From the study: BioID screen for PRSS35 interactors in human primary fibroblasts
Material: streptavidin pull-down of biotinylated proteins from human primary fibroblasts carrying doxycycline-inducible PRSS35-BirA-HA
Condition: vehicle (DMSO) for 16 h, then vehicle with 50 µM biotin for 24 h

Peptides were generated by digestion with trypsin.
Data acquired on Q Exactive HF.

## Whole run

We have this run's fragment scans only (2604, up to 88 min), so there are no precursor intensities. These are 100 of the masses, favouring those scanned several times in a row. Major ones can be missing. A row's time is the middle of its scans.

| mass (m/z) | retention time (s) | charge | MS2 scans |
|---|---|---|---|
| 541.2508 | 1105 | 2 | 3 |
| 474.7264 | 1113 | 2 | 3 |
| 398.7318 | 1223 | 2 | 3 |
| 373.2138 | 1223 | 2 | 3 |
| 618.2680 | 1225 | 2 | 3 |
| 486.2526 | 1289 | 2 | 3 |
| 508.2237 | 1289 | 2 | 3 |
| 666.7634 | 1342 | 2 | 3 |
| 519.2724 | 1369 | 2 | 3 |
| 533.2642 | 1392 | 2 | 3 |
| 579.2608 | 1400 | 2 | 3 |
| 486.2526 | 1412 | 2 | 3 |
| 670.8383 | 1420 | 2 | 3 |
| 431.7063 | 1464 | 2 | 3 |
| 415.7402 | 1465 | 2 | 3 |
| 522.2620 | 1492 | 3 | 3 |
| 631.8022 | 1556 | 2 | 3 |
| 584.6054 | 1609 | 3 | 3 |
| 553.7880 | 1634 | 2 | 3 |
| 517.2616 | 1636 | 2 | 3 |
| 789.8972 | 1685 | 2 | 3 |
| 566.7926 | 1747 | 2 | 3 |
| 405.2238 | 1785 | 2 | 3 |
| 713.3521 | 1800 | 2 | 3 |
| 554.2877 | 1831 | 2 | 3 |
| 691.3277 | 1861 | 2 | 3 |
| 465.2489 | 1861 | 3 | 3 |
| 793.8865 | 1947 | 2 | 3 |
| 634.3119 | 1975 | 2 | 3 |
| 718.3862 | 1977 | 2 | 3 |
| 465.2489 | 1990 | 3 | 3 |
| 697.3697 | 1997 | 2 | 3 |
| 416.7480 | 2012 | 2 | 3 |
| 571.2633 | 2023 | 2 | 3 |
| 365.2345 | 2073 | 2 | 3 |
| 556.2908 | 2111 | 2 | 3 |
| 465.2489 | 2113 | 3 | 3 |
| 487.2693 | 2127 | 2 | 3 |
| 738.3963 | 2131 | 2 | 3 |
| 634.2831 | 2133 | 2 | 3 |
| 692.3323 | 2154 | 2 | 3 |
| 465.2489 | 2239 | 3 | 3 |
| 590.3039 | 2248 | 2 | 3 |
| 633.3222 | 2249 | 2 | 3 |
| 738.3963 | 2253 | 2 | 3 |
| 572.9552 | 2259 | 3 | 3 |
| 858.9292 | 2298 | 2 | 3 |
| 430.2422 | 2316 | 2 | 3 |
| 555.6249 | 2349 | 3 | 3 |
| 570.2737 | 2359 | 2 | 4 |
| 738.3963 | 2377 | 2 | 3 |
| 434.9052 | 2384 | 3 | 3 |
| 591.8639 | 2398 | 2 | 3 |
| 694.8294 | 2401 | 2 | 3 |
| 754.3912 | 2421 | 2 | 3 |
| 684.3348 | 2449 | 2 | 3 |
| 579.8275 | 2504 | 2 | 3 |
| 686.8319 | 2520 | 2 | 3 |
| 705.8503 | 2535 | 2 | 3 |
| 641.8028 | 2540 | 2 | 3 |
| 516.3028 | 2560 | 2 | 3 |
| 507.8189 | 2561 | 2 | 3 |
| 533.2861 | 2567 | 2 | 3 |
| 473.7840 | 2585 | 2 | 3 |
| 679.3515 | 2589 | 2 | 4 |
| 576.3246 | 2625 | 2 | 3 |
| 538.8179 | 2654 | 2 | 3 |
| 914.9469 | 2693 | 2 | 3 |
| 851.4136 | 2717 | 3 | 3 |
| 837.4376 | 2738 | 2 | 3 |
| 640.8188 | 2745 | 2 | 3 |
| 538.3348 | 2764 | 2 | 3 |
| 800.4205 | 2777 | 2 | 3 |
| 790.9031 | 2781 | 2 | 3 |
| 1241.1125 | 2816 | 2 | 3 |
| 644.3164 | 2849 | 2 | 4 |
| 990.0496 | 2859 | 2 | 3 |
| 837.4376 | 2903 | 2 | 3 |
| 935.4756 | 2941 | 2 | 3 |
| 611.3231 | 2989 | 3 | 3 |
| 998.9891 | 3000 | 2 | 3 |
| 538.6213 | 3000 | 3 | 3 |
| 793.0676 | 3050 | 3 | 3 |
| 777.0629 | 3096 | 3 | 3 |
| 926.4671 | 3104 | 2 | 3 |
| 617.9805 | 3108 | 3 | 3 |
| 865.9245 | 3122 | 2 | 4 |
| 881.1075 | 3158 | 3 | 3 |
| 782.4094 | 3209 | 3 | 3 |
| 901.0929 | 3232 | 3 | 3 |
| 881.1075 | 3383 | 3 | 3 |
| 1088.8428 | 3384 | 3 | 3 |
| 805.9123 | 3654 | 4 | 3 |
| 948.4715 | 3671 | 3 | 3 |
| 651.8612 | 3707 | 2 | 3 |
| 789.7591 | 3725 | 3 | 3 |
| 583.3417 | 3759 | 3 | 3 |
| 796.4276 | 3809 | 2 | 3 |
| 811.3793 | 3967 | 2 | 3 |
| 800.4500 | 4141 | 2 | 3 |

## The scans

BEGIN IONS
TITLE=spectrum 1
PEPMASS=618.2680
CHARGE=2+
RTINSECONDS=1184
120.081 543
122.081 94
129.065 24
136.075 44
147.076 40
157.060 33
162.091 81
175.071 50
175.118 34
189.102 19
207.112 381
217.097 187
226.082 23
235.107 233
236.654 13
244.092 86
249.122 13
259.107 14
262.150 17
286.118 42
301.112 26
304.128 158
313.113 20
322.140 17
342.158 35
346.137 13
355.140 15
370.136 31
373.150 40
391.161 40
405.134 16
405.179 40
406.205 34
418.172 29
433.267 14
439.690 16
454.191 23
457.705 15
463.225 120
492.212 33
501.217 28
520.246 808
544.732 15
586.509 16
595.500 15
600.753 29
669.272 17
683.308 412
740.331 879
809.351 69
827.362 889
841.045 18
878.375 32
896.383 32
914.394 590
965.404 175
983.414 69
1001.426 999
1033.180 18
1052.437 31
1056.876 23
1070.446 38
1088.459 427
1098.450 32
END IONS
Assigned peaks: 120.08: imm. F; 136.08: imm. Y; 147.08: internal SS-CO; 157.06: internal SS-H2O; 175.07: internal SS; 175.12: y1; 207.11: a2; 217.10: b2-H2O; 235.11: b2; 262.15: y2; 304.13: b3-H2O; 322.14: b3; 342.16: y7²⁺; 391.16: b4-H2O; 405.18: y9-H2O²⁺; 406.21: y4; 457.71: y10²⁺; 463.23: y5; 492.21: y11-H2O²⁺; 501.22: y11²⁺; 520.25: y6; 544.73: y12²⁺; 683.31: y7; 740.33: y8; 809.35: y9-H2O; 827.36: y9; 896.38: y10-H2O; 914.39: y10; 983.41: y11-H2O; 1001.43: y11; 1070.45: y12-H2O; 1088.46: y12
Best candidate: FSSSSGYGGGSSR (prob. 0.99)
From: Keratin, type I cytoskeletal 9 (KRT9, P35527) (or a close relative), a common contaminant

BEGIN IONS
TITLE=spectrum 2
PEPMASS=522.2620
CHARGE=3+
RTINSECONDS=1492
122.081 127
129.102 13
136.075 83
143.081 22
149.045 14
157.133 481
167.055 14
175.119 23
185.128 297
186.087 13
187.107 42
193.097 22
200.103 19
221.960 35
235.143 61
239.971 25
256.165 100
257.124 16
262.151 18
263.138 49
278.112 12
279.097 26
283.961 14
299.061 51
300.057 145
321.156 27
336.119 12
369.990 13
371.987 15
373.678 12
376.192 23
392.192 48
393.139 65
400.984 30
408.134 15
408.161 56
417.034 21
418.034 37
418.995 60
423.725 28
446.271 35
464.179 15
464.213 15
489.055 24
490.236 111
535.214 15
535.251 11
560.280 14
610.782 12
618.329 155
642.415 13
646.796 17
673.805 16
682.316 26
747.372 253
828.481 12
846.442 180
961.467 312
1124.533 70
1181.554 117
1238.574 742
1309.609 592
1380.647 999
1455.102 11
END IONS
Assigned peaks: 136.08: imm. Y; 143.08: internal AA; 157.13: a2; 175.12: y1; 185.13: b2; 186.09: internal AGG; 200.10: internal AAG; 256.17: b3; 257.12: internal AAGG; 262.15: y2; 278.11: internal GGY; 279.10: internal YD; 336.12: internal GYD; 376.19: y3; 393.14: internal GGYD; 423.73: y7²⁺; 490.24: y4; 610.78: y11-H2O²⁺; 618.33: y5; 646.80: y12-NH3²⁺; 682.32: y13-NH3²⁺; 747.37: y6; 846.44: y7; 961.47: y8; 1124.53: y9; 1181.55: y10; 1238.57: y11; 1309.61: y12; 1380.65: y13
Best candidate: ALAAGGYDVEKNNSR (prob. 0.99)
From: Histone H1.5 (H1-5, P16401)

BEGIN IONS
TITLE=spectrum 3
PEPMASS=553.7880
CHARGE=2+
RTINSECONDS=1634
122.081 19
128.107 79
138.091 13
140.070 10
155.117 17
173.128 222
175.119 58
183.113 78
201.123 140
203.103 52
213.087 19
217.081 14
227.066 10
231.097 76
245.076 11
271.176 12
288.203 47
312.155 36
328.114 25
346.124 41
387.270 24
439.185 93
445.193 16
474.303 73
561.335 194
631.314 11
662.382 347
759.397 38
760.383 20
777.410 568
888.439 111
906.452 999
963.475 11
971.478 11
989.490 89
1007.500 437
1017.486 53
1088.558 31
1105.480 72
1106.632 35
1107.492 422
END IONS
Assigned peaks: 173.13: a2; 175.12: y1; 183.11: b2-H2O; 201.12: b2; 203.10: internal TE-CO; 213.09: internal TE-H2O; 217.08: internal DT; 227.07: internal ED-H2O; 231.10: internal TE; 245.08: internal ED; 271.18: y2-NH3; 288.20: y2; 312.16: b3-H2O; 328.11: internal TED-H2O; 346.12: internal TED; 387.27: y3; 445.19: b4; 474.30: y4; 561.34: y5; 662.38: y6; 759.40: y7-H2O; 760.38: y7-NH3; 777.41: y7; 888.44: y8-H2O; 906.45: y8; 989.49: y9-H2O; 1007.50: y9
Best candidate: VTEDTSSVLR (prob. 0.99)
From: Propionyl-CoA carboxylase alpha chain, mitochondrial (PCCA, P05165)

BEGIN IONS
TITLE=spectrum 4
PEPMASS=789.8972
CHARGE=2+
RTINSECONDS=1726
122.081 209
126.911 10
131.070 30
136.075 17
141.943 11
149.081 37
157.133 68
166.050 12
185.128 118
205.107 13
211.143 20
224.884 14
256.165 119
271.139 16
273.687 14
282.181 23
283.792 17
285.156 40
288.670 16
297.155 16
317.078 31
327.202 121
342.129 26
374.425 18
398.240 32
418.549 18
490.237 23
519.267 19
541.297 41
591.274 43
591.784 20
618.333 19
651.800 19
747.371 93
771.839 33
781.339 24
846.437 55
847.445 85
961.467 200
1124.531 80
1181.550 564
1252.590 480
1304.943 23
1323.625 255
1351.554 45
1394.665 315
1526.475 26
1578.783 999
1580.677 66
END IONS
Assigned peaks: 136.08: imm. Y; 157.13: a2; 185.13: b2; 256.17: b3; 271.14: internal AAAG; 327.20: b4; 398.24: b5; 490.24: y4; 591.27: y10²⁺; 747.37: y6; 846.44: y7; 961.47: b10; 1124.53: y9; 1181.55: y10; 1252.59: y11; 1323.63: y12; 1394.67: y13; 1578.78: precursor
Best candidate: ALAAAGYDVEKNNSR (prob. 0.99)
From: Histone H1.2 (H1-2, P16403) (or a close relative)

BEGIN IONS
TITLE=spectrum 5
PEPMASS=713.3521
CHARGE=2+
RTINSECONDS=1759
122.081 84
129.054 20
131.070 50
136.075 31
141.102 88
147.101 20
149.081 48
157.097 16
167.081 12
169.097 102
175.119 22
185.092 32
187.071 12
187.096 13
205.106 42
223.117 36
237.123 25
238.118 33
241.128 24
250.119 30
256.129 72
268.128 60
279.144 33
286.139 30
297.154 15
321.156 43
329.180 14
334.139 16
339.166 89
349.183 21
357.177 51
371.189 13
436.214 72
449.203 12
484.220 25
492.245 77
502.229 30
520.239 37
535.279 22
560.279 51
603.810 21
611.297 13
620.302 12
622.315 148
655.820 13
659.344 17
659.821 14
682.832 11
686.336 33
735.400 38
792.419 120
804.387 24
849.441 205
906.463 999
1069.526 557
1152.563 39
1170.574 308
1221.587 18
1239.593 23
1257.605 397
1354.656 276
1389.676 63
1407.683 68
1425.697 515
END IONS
Assigned peaks: 136.08: imm. Y; 141.10: a2; 157.10: internal PS-CO; 167.08: internal PS-H2O; 169.10: b2; 175.12: y1; 185.09: internal PS; 238.12: b3-H2O; 256.13: b3; 268.13: internal PST-H2O; 286.14: internal PST; 329.18: a4; 339.17: b4-H2O; 349.18: y3; 357.18: b4; 436.21: y4; 449.20: internal PSTY; 492.25: a5; 502.23: b5-H2O; 520.24: b5; 535.28: y5; 620.30: y13-H2O²⁺; 622.32: y6; 735.40: y7; 792.42: y8; 804.39: b9; 849.44: y9; 906.46: y10; 1069.53: y11; 1152.56: y12-H2O; 1170.57: y12; 1239.59: y13-H2O; 1257.61: y13; 1354.66: y14; 1425.70: precursor
Best candidate: APSTYGGGLSVSSSR (prob. 0.99)
From: Keratin, type I cytoskeletal 14 (KRT14, P02533) (or a close relative), a common contaminant

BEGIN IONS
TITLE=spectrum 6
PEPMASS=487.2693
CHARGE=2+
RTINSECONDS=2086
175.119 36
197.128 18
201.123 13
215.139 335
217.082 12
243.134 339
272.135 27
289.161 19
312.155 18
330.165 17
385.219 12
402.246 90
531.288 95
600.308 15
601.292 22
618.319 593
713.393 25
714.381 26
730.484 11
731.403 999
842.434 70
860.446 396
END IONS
Assigned peaks: 175.12: y1; 201.12: internal IS; 215.14: a2; 217.08: internal SE; 243.13: b2; 272.14: y2-NH3; 289.16: y2; 312.16: internal EIS-H2O; 330.17: internal EIS; 385.22: y3-NH3; 402.25: y3; 531.29: y4; 600.31: y5-H2O; 601.29: y5-NH3; 618.32: y5; 713.39: y6-H2O; 714.38: y6-NH3; 731.40: y6; 842.43: y7-H2O; 860.45: y7
Best candidate: IEISELNR (prob. 0.99)
From: Keratin, type II cytoskeletal 1 (KRT1, P04264) (or a close relative), a common contaminant

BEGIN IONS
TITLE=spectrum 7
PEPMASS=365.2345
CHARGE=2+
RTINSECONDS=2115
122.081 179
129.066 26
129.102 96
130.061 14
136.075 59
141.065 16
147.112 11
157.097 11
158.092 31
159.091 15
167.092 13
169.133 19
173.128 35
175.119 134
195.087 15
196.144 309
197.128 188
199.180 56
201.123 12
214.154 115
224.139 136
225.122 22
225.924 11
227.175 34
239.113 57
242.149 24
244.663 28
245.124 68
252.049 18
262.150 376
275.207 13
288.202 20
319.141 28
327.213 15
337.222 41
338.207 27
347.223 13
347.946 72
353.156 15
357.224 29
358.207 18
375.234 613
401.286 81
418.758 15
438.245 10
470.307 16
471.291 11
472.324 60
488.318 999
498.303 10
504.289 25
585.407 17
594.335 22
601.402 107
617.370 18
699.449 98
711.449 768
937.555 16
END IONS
Assigned peaks: 129.07: internal GA; 158.09: y1-NH3; 173.13: internal LS-CO; 175.12: y1; 199.18: internal LL-CO; 201.12: internal LS; 214.15: a3; 224.14: b3-H2O; 227.18: internal LL; 242.15: b3; 244.66: y4²⁺; 245.12: y2-NH3; 262.15: y2; 337.22: b4-H2O; 357.22: y3-H2O; 358.21: y3-NH3; 375.23: y3; 470.31: y4-H2O; 471.29: y4-NH3; 488.32: y4
Best candidate: LGALLSR (prob. 0.45); AIGILSR (prob. 0.35)
From: E3 SUMO-protein ligase ZBED1 (ZBED1, O96006) (or a close relative), if the peptide is right

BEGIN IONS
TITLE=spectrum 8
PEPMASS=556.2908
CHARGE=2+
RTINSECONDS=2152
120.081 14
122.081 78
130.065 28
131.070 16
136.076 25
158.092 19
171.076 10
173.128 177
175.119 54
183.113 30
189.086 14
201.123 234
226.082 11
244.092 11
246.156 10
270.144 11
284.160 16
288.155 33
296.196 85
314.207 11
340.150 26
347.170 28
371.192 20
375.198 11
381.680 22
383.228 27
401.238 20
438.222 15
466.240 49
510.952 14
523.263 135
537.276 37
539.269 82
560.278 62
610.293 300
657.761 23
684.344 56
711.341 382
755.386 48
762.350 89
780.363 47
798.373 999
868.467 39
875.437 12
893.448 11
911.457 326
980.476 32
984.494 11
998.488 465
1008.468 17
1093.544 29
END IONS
Assigned peaks: 120.08: imm. F; 158.09: y1-NH3; 171.08: internal ST-H2O; 173.13: a2; 175.12: y1; 183.11: b2-H2O; 189.09: internal ST; 201.12: b2; 270.14: internal SIS-H2O; 288.16: internal SIS; 296.20: b3-H2O; 314.21: b3; 347.17: y7-H2O²⁺; 383.23: b4-H2O; 401.24: b4; 466.24: y4; 523.26: y5; 610.29: y6; 711.34: y7; 780.36: y8-H2O; 798.37: y8; 893.45: y9-H2O; 911.46: y9; 980.48: y10-H2O; 998.49: y10
Best candidate: ISISTSGGSFR (prob. 0.99)
From: Keratin, type II cytoskeletal 5 (KRT5, P13647) (or a close relative), a common contaminant

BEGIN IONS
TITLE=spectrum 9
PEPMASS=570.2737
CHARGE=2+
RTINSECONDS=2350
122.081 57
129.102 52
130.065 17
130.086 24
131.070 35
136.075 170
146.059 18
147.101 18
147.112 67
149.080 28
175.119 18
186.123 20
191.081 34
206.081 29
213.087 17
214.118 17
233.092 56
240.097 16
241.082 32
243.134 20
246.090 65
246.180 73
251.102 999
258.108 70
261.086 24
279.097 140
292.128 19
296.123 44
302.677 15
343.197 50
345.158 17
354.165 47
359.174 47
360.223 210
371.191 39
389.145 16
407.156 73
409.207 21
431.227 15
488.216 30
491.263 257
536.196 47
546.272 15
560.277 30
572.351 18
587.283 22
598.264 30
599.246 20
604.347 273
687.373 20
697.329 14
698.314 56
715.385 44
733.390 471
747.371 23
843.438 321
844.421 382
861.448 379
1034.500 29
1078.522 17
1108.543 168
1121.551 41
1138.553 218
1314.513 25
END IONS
Assigned peaks: 129.10: y1-H2O; 130.09: y1-NH3; 136.08: imm. Y; 147.11: y1; 186.12: internal NV-CO; 214.12: internal NV; 240.10: internal QE-H2O; 243.13: internal EL; 246.09: internal MN; 246.18: y2; 251.10: a2; 258.11: internal QE; 261.09: b2-H2O; 279.10: b2; 292.13: internal YQ; 302.68: y5²⁺; 343.20: y3-NH3; 345.16: internal MNV; 359.17: internal LMN; 360.22: y3; 371.19: internal QEL; 389.15: b3-H2O; 407.16: b3; 431.23: y7²⁺; 488.22: internal ELMN; 491.26: y4; 536.20: b4; 604.35: y5; 715.39: y6-H2O; 733.39: y6; 843.44: y7-H2O; 844.42: y7-NH3; 861.45: y7
Best candidate: DYQELMNVK (prob. 0.99)
From: Keratin, type II cytoskeletal 2 epidermal (KRT2, P35908) (or a close relative), a common contaminant

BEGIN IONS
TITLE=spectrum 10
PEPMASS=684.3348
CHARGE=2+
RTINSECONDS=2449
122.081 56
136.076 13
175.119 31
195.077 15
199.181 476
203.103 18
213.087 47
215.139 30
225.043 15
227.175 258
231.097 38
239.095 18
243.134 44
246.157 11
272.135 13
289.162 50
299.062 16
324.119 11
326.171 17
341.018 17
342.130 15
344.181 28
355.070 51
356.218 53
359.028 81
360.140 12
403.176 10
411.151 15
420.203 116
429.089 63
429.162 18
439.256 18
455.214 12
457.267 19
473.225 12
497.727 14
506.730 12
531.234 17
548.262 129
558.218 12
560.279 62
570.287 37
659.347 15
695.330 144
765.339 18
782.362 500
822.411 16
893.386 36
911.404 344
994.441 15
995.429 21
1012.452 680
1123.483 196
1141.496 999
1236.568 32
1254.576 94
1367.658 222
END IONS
Assigned peaks: 175.12: y1; 199.18: a2; 203.10: internal ET-CO; 213.09: internal ET-H2O; 215.14: internal LE-CO; 227.18: b2; 231.10: internal ET; 243.13: internal LE; 272.14: y2-NH3; 289.16: y2; 326.17: internal LET-H2O; 342.13: internal ETE-H2O; 344.18: internal LET; 356.22: b3; 360.14: internal ETE; 403.18: y3-NH3; 420.20: y3; 439.26: b4-H2O; 457.27: b4; 473.23: internal LETE; 497.73: y8-H2O²⁺; 506.73: y8²⁺; 531.23: y4-NH3; 548.26: y4; 695.33: y5; 765.34: y6-NH3; 782.36: y6; 893.39: y7-H2O; 911.40: y7; 994.44: y8-H2O; 995.43: y8-NH3; 1012.45: y8; 1123.48: y9-H2O; 1141.50: y9; 1236.57: y10-H2O; 1254.58: y10; 1367.66: precursor
Best candidate: LLETESFQMNR (prob. 0.99)
From: Acetyl-CoA carboxylase 1 (ACACA, Q13085)

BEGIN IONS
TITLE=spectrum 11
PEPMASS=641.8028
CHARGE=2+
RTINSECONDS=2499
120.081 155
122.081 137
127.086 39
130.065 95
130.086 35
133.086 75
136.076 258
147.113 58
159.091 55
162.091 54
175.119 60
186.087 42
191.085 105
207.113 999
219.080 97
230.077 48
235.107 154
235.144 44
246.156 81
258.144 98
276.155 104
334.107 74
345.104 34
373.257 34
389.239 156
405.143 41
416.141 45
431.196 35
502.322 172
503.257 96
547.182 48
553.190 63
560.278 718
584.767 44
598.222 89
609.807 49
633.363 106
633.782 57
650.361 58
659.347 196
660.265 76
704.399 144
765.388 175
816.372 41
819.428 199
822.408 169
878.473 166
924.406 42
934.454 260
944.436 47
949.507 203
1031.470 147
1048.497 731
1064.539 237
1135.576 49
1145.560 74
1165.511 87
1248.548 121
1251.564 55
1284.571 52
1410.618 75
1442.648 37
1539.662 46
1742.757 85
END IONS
Assigned peaks: 120.08: imm. F; 130.09: y1-NH3; 147.11: y1; 207.11: a2; 230.08: internal ND; 235.11: b2; 258.14: y2-H2O; 276.16: y2; 345.10: internal NDD; 389.24: y3; 416.14: internal NDDA; 431.20: internal DAML; 502.32: y4; 633.36: y5; 704.40: y6; 819.43: y7; 934.45: y8; 1031.47: y9-NH3; 1048.50: y9
Best candidate: SFNDDAMLIEK (prob. 0.99)
From: Methylcrotonoyl-CoA carboxylase subunit alpha, mitochondrial (MCCC1, Q96RQ3)

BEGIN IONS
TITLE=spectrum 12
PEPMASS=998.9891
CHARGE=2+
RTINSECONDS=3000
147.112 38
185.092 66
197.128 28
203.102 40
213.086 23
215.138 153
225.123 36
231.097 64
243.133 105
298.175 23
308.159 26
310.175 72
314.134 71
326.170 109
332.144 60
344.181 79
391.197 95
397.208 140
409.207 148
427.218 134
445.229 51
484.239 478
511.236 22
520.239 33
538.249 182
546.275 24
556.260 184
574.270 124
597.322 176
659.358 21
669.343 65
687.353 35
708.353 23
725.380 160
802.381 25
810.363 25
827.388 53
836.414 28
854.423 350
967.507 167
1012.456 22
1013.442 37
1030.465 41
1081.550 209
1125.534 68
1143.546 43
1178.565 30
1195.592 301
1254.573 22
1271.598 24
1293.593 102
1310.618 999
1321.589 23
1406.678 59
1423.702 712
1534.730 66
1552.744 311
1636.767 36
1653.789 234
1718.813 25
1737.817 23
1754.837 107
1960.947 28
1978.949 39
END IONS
Assigned peaks: 147.11: y1; 185.09: internal TT-H2O; 203.10: internal TT; 213.09: internal TE-H2O; 215.14: a2; 225.12: b2-H2O; 231.10: internal TE; 243.13: b2; 310.18: y2; 314.13: internal TTE-H2O; 326.17: b3-H2O; 332.14: internal TTE; 344.18: b3; 397.21: y3; 427.22: b4-H2O; 445.23: b4; 484.24: y4; 546.28: a5; 556.26: b5-H2O; 574.27: b5; 597.32: y5; 659.36: a6; 669.34: b6-H2O; 687.35: b6; 708.35: y6-NH3; 725.38: y6; 802.38: b7; 836.41: y7-H2O; 854.42: y7; 967.51: y8; 1012.46: b9-H2O; 1013.44: b9-NH3; 1030.47: b9; 1081.55: y9; 1125.53: b10-H2O; 1143.55: b10; 1178.57: y10-NH3; 1195.59: y10; 1254.57: b11-H2O; 1293.59: y11-NH3; 1310.62: y11; 1406.68: y12-NH3; 1423.70: y12; 1534.73: y13-H2O; 1552.74: y13; 1636.77: y14-NH3; 1653.79: y14; 1737.82: y15-NH3; 1754.84: y15
Best candidate: ELTTEIDNNIEQISSYK (prob. 0.99)
From: Keratin, type I cytoskeletal 10 (KRT10, P13645) (or a close relative), a common contaminant

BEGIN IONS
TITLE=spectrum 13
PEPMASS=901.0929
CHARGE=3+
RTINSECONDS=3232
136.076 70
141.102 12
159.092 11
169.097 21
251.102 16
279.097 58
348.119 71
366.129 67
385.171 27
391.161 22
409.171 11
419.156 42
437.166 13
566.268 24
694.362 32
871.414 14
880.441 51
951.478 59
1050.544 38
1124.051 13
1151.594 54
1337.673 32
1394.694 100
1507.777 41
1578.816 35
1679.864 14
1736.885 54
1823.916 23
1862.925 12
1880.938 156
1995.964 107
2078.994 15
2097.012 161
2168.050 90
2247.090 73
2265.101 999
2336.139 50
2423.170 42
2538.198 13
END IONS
Assigned peaks: 136.08: imm. Y; 141.10: internal AP-CO; 159.09: imm. W; 169.10: internal AP; 251.10: a2; 279.10: b2; 348.12: b3-H2O; 366.13: b3; 385.17: internal PATD; 409.17: a4; 419.16: b4-H2O; 437.17: b4; 566.27: y4; 694.36: y5; 880.44: y6; 951.48: y7; 1050.54: y8; 1124.05: y21-H2O²⁺; 1151.59: y9; 1337.67: y10; 1394.69: y11; 1507.78: y12; 1578.82: y13; 1679.86: y14; 1736.89: y15; 1823.92: y16; 1862.93: y17-H2O; 1880.94: y17; 1995.96: y18; 2078.99: y19-H2O; 2097.01: y19; 2168.05: y20; 2247.09: y21-H2O; 2265.10: y21; 2336.14: y22; 2423.17: y23; 2538.20: y24
Best candidate: YDSAPATDGSGTALGWTVAWKNNYR (prob. 0.99)
From: Streptavidin (P22629, Streptomyces avidinii), a common contaminant

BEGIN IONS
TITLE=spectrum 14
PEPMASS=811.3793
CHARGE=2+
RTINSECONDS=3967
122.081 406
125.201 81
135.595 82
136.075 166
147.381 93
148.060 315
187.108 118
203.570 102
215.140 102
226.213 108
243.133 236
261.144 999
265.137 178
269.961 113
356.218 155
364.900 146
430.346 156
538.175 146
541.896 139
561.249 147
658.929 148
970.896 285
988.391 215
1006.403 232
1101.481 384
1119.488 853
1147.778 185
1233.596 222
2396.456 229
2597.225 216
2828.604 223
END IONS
Assigned peaks: 148.06: y1; 215.14: internal TL; 243.13: y2-H2O; 261.14: y2; 356.22: internal ILE; 988.39: b9-H2O; 1006.40: b9; 1101.48: b10-H2O; 1119.49: b10
Best candidate: DM(ox)TLEGDDLILEIE (prob. 0.90)
From: Pyruvate carboxylase, mitochondrial (PC, P11498)

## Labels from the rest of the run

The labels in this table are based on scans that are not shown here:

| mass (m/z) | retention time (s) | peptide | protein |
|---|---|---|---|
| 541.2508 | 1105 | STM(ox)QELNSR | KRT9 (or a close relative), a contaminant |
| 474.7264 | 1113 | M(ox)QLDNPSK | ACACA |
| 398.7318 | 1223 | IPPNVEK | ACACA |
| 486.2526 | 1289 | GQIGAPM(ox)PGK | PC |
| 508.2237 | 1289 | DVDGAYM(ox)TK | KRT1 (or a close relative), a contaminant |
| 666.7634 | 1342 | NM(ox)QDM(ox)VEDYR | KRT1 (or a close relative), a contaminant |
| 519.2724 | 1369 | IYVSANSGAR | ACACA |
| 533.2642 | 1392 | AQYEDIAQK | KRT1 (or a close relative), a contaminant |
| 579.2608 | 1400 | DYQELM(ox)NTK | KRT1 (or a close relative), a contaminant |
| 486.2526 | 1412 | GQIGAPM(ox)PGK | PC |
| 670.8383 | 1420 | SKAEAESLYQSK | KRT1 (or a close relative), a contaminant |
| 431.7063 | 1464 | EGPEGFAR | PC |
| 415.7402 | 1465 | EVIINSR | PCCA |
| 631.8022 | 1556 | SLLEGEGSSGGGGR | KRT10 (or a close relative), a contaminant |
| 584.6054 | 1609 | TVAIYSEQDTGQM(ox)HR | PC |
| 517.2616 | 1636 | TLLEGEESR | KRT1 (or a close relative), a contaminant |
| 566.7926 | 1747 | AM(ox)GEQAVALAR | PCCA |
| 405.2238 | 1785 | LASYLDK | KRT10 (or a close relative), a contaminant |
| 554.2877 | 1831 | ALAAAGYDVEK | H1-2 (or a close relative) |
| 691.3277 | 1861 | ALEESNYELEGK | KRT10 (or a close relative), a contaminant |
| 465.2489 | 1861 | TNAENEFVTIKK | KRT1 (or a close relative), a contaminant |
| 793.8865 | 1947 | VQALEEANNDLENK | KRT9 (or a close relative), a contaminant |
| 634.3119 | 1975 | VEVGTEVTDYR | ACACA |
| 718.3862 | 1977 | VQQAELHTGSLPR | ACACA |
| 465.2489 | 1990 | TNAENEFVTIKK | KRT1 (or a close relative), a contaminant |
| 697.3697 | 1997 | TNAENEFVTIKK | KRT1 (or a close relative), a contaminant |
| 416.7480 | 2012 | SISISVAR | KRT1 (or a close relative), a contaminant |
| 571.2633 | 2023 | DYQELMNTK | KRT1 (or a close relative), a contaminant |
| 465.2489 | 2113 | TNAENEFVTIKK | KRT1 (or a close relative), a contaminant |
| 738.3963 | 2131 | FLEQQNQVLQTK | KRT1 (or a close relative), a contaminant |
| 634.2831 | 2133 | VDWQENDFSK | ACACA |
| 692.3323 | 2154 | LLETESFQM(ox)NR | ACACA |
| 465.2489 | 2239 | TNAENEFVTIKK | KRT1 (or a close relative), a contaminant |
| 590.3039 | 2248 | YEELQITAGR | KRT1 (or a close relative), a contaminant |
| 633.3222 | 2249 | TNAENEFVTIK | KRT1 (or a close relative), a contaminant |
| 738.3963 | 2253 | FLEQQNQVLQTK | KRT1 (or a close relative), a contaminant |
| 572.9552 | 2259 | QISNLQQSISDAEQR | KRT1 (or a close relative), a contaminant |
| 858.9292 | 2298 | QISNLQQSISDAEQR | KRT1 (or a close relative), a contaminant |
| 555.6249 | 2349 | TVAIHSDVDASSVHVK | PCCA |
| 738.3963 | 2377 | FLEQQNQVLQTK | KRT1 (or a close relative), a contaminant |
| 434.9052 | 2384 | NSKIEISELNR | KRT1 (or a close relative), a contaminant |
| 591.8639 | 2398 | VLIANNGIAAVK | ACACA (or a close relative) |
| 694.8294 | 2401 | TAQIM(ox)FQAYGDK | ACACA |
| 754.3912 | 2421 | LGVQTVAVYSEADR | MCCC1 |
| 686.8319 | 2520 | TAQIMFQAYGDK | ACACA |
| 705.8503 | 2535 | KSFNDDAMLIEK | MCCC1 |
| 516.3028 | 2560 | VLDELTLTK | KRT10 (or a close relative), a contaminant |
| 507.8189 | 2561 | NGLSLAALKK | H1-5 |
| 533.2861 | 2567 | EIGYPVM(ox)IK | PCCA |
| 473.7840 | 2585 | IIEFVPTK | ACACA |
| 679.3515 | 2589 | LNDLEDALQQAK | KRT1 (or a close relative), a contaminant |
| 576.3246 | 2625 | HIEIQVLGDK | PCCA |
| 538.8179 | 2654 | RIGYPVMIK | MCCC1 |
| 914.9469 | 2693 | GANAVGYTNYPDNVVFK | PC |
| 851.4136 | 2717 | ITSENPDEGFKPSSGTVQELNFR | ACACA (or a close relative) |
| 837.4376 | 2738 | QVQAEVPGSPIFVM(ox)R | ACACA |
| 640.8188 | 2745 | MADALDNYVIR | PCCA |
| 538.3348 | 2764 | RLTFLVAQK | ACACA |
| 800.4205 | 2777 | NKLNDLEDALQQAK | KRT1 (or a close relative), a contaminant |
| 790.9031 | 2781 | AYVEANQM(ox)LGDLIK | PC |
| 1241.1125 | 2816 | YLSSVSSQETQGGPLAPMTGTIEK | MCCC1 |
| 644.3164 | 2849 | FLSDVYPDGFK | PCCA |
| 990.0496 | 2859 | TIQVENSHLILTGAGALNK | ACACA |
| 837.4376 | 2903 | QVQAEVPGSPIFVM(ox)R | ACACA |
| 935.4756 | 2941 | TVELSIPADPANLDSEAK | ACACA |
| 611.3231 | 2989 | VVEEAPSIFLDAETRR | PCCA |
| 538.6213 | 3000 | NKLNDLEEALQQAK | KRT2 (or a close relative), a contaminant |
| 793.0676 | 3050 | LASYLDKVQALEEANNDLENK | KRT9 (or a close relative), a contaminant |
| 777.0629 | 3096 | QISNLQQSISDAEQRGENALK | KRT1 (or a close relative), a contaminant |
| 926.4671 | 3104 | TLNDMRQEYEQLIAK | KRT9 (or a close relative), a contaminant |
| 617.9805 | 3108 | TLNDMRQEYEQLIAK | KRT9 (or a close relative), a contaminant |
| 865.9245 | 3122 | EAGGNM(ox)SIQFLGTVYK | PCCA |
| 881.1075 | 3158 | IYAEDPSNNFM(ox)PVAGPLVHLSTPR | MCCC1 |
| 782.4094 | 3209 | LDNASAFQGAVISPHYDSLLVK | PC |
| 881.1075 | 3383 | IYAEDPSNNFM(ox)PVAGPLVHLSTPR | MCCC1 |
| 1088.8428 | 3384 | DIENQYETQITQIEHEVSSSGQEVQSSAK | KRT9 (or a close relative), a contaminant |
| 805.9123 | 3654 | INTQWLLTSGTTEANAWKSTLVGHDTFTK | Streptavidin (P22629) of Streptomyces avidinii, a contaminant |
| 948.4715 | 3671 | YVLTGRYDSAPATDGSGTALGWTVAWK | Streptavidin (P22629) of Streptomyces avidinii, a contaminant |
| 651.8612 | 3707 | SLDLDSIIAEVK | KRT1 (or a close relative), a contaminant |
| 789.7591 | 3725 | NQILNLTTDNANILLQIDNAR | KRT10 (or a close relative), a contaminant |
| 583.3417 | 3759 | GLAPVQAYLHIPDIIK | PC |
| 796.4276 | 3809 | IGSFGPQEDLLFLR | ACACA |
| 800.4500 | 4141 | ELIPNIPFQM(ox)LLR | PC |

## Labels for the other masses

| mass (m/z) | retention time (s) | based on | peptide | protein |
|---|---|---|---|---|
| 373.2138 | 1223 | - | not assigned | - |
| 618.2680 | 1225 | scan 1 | FSSSSGYGGGSSR | KRT9 (or a close relative), a contaminant |
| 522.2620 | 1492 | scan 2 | ALAAGGYDVEKNNSR | H1-5 |
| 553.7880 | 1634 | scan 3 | VTEDTSSVLR | PCCA |
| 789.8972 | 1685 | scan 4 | ALAAAGYDVEKNNSR | H1-2 (or a close relative) |
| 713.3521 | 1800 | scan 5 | APSTYGGGLSVSSSR | KRT14 (or a close relative), a contaminant |
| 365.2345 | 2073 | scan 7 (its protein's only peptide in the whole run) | LGALLSR (only a guess) | ZBED1 (or a close relative), if the peptide is right (rests on one peptide) |
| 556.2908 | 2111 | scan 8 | ISISTSGGSFR | KRT5 (or a close relative), a contaminant |
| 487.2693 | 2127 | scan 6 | IEISELNR | KRT1 (or a close relative), a contaminant |
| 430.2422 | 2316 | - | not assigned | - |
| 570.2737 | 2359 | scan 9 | DYQELMNVK | KRT2 (or a close relative), a contaminant |
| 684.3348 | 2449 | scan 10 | LLETESFQMNR | ACACA |
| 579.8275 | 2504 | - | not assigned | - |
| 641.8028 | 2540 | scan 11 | SFNDDAMLIEK | MCCC1 |
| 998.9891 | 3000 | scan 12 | ELTTEIDNNIEQISSYK | KRT10 (or a close relative), a contaminant |
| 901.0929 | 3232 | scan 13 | YDSAPATDGSGTALGWTVAWKNNYR | Streptavidin (P22629) of Streptomyces avidinii, a contaminant |
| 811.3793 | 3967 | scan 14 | DM(ox)TLEGDDLILEIE | PC |

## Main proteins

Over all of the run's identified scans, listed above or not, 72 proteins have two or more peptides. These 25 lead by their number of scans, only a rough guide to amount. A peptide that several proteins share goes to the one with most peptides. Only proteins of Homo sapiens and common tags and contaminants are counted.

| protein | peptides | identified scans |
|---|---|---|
| Streptavidin (P22629, Streptomyces avidinii), a common contaminant | 8 | 382 |
| Acetyl-CoA carboxylase 1 (ACACA, Q13085) | 100 | 372 |
| Keratin, type II cytoskeletal 1 (KRT1, P04264), a common contaminant | 50 | 277 |
| Keratin, type I cytoskeletal 10 (KRT10, P13645), a common contaminant | 32 | 220 |
| Pyruvate carboxylase, mitochondrial (PC, P11498) | 52 | 204 |
| Keratin, type I cytoskeletal 9 (KRT9, P35527), a common contaminant | 30 | 139 |
| Propionyl-CoA carboxylase alpha chain, mitochondrial (PCCA, P05165) | 34 | 134 |
| Methylcrotonoyl-CoA carboxylase subunit alpha, mitochondrial (MCCC1, Q96RQ3) | 25 | 120 |
| Keratin, type II cytoskeletal 2 epidermal (KRT2, P35908), a common contaminant | 33 | 83 |
| Histone H1.5 (H1-5, P16401) | 20 | 62 |
| Histone H1.2 (H1-2, P16403) | 14 | 62 |
| Trypsin (P00761, Sus scrofa), a common contaminant | 4 | 59 |
| Keratin, type II cytoskeletal 5 (KRT5, P13647), a common contaminant | 22 | 33 |
| Keratin, type I cytoskeletal 14 (KRT14, P02533), a common contaminant | 17 | 26 |
| Desmoplakin (DSP, P15924) | 19 | 20 |
| Histone H1.0 (H1-0, P07305) | 8 | 20 |
| Keratin, type II cytoskeletal 6A (KRT6A, P02538), a common contaminant | 12 | 16 |
| Albumin (ALB, P02769, Bos taurus), a common contaminant | 12 | 16 |
| Endoplasmic reticulum chaperone BiP (HSPA5, P11021) | 12 | 15 |
| Arginine and glutamate-rich protein 1 (ARGLU1, Q9NWB6) | 6 | 11 |
| Hornerin (HRNR, Q86YZ3), a common contaminant | 9 | 10 |
| Histone H1.4 (H1-4, P10412) | 4 | 10 |
| Zinc finger CCHC domain-containing protein 17 (ZCCHC17, Q9NP64) | 5 | 8 |
| Inactive serine protease 35 (PRSS35, Q8N3Z0) | 5 | 8 |
| Junction plakoglobin (JUP, P14923) | 7 | 7 |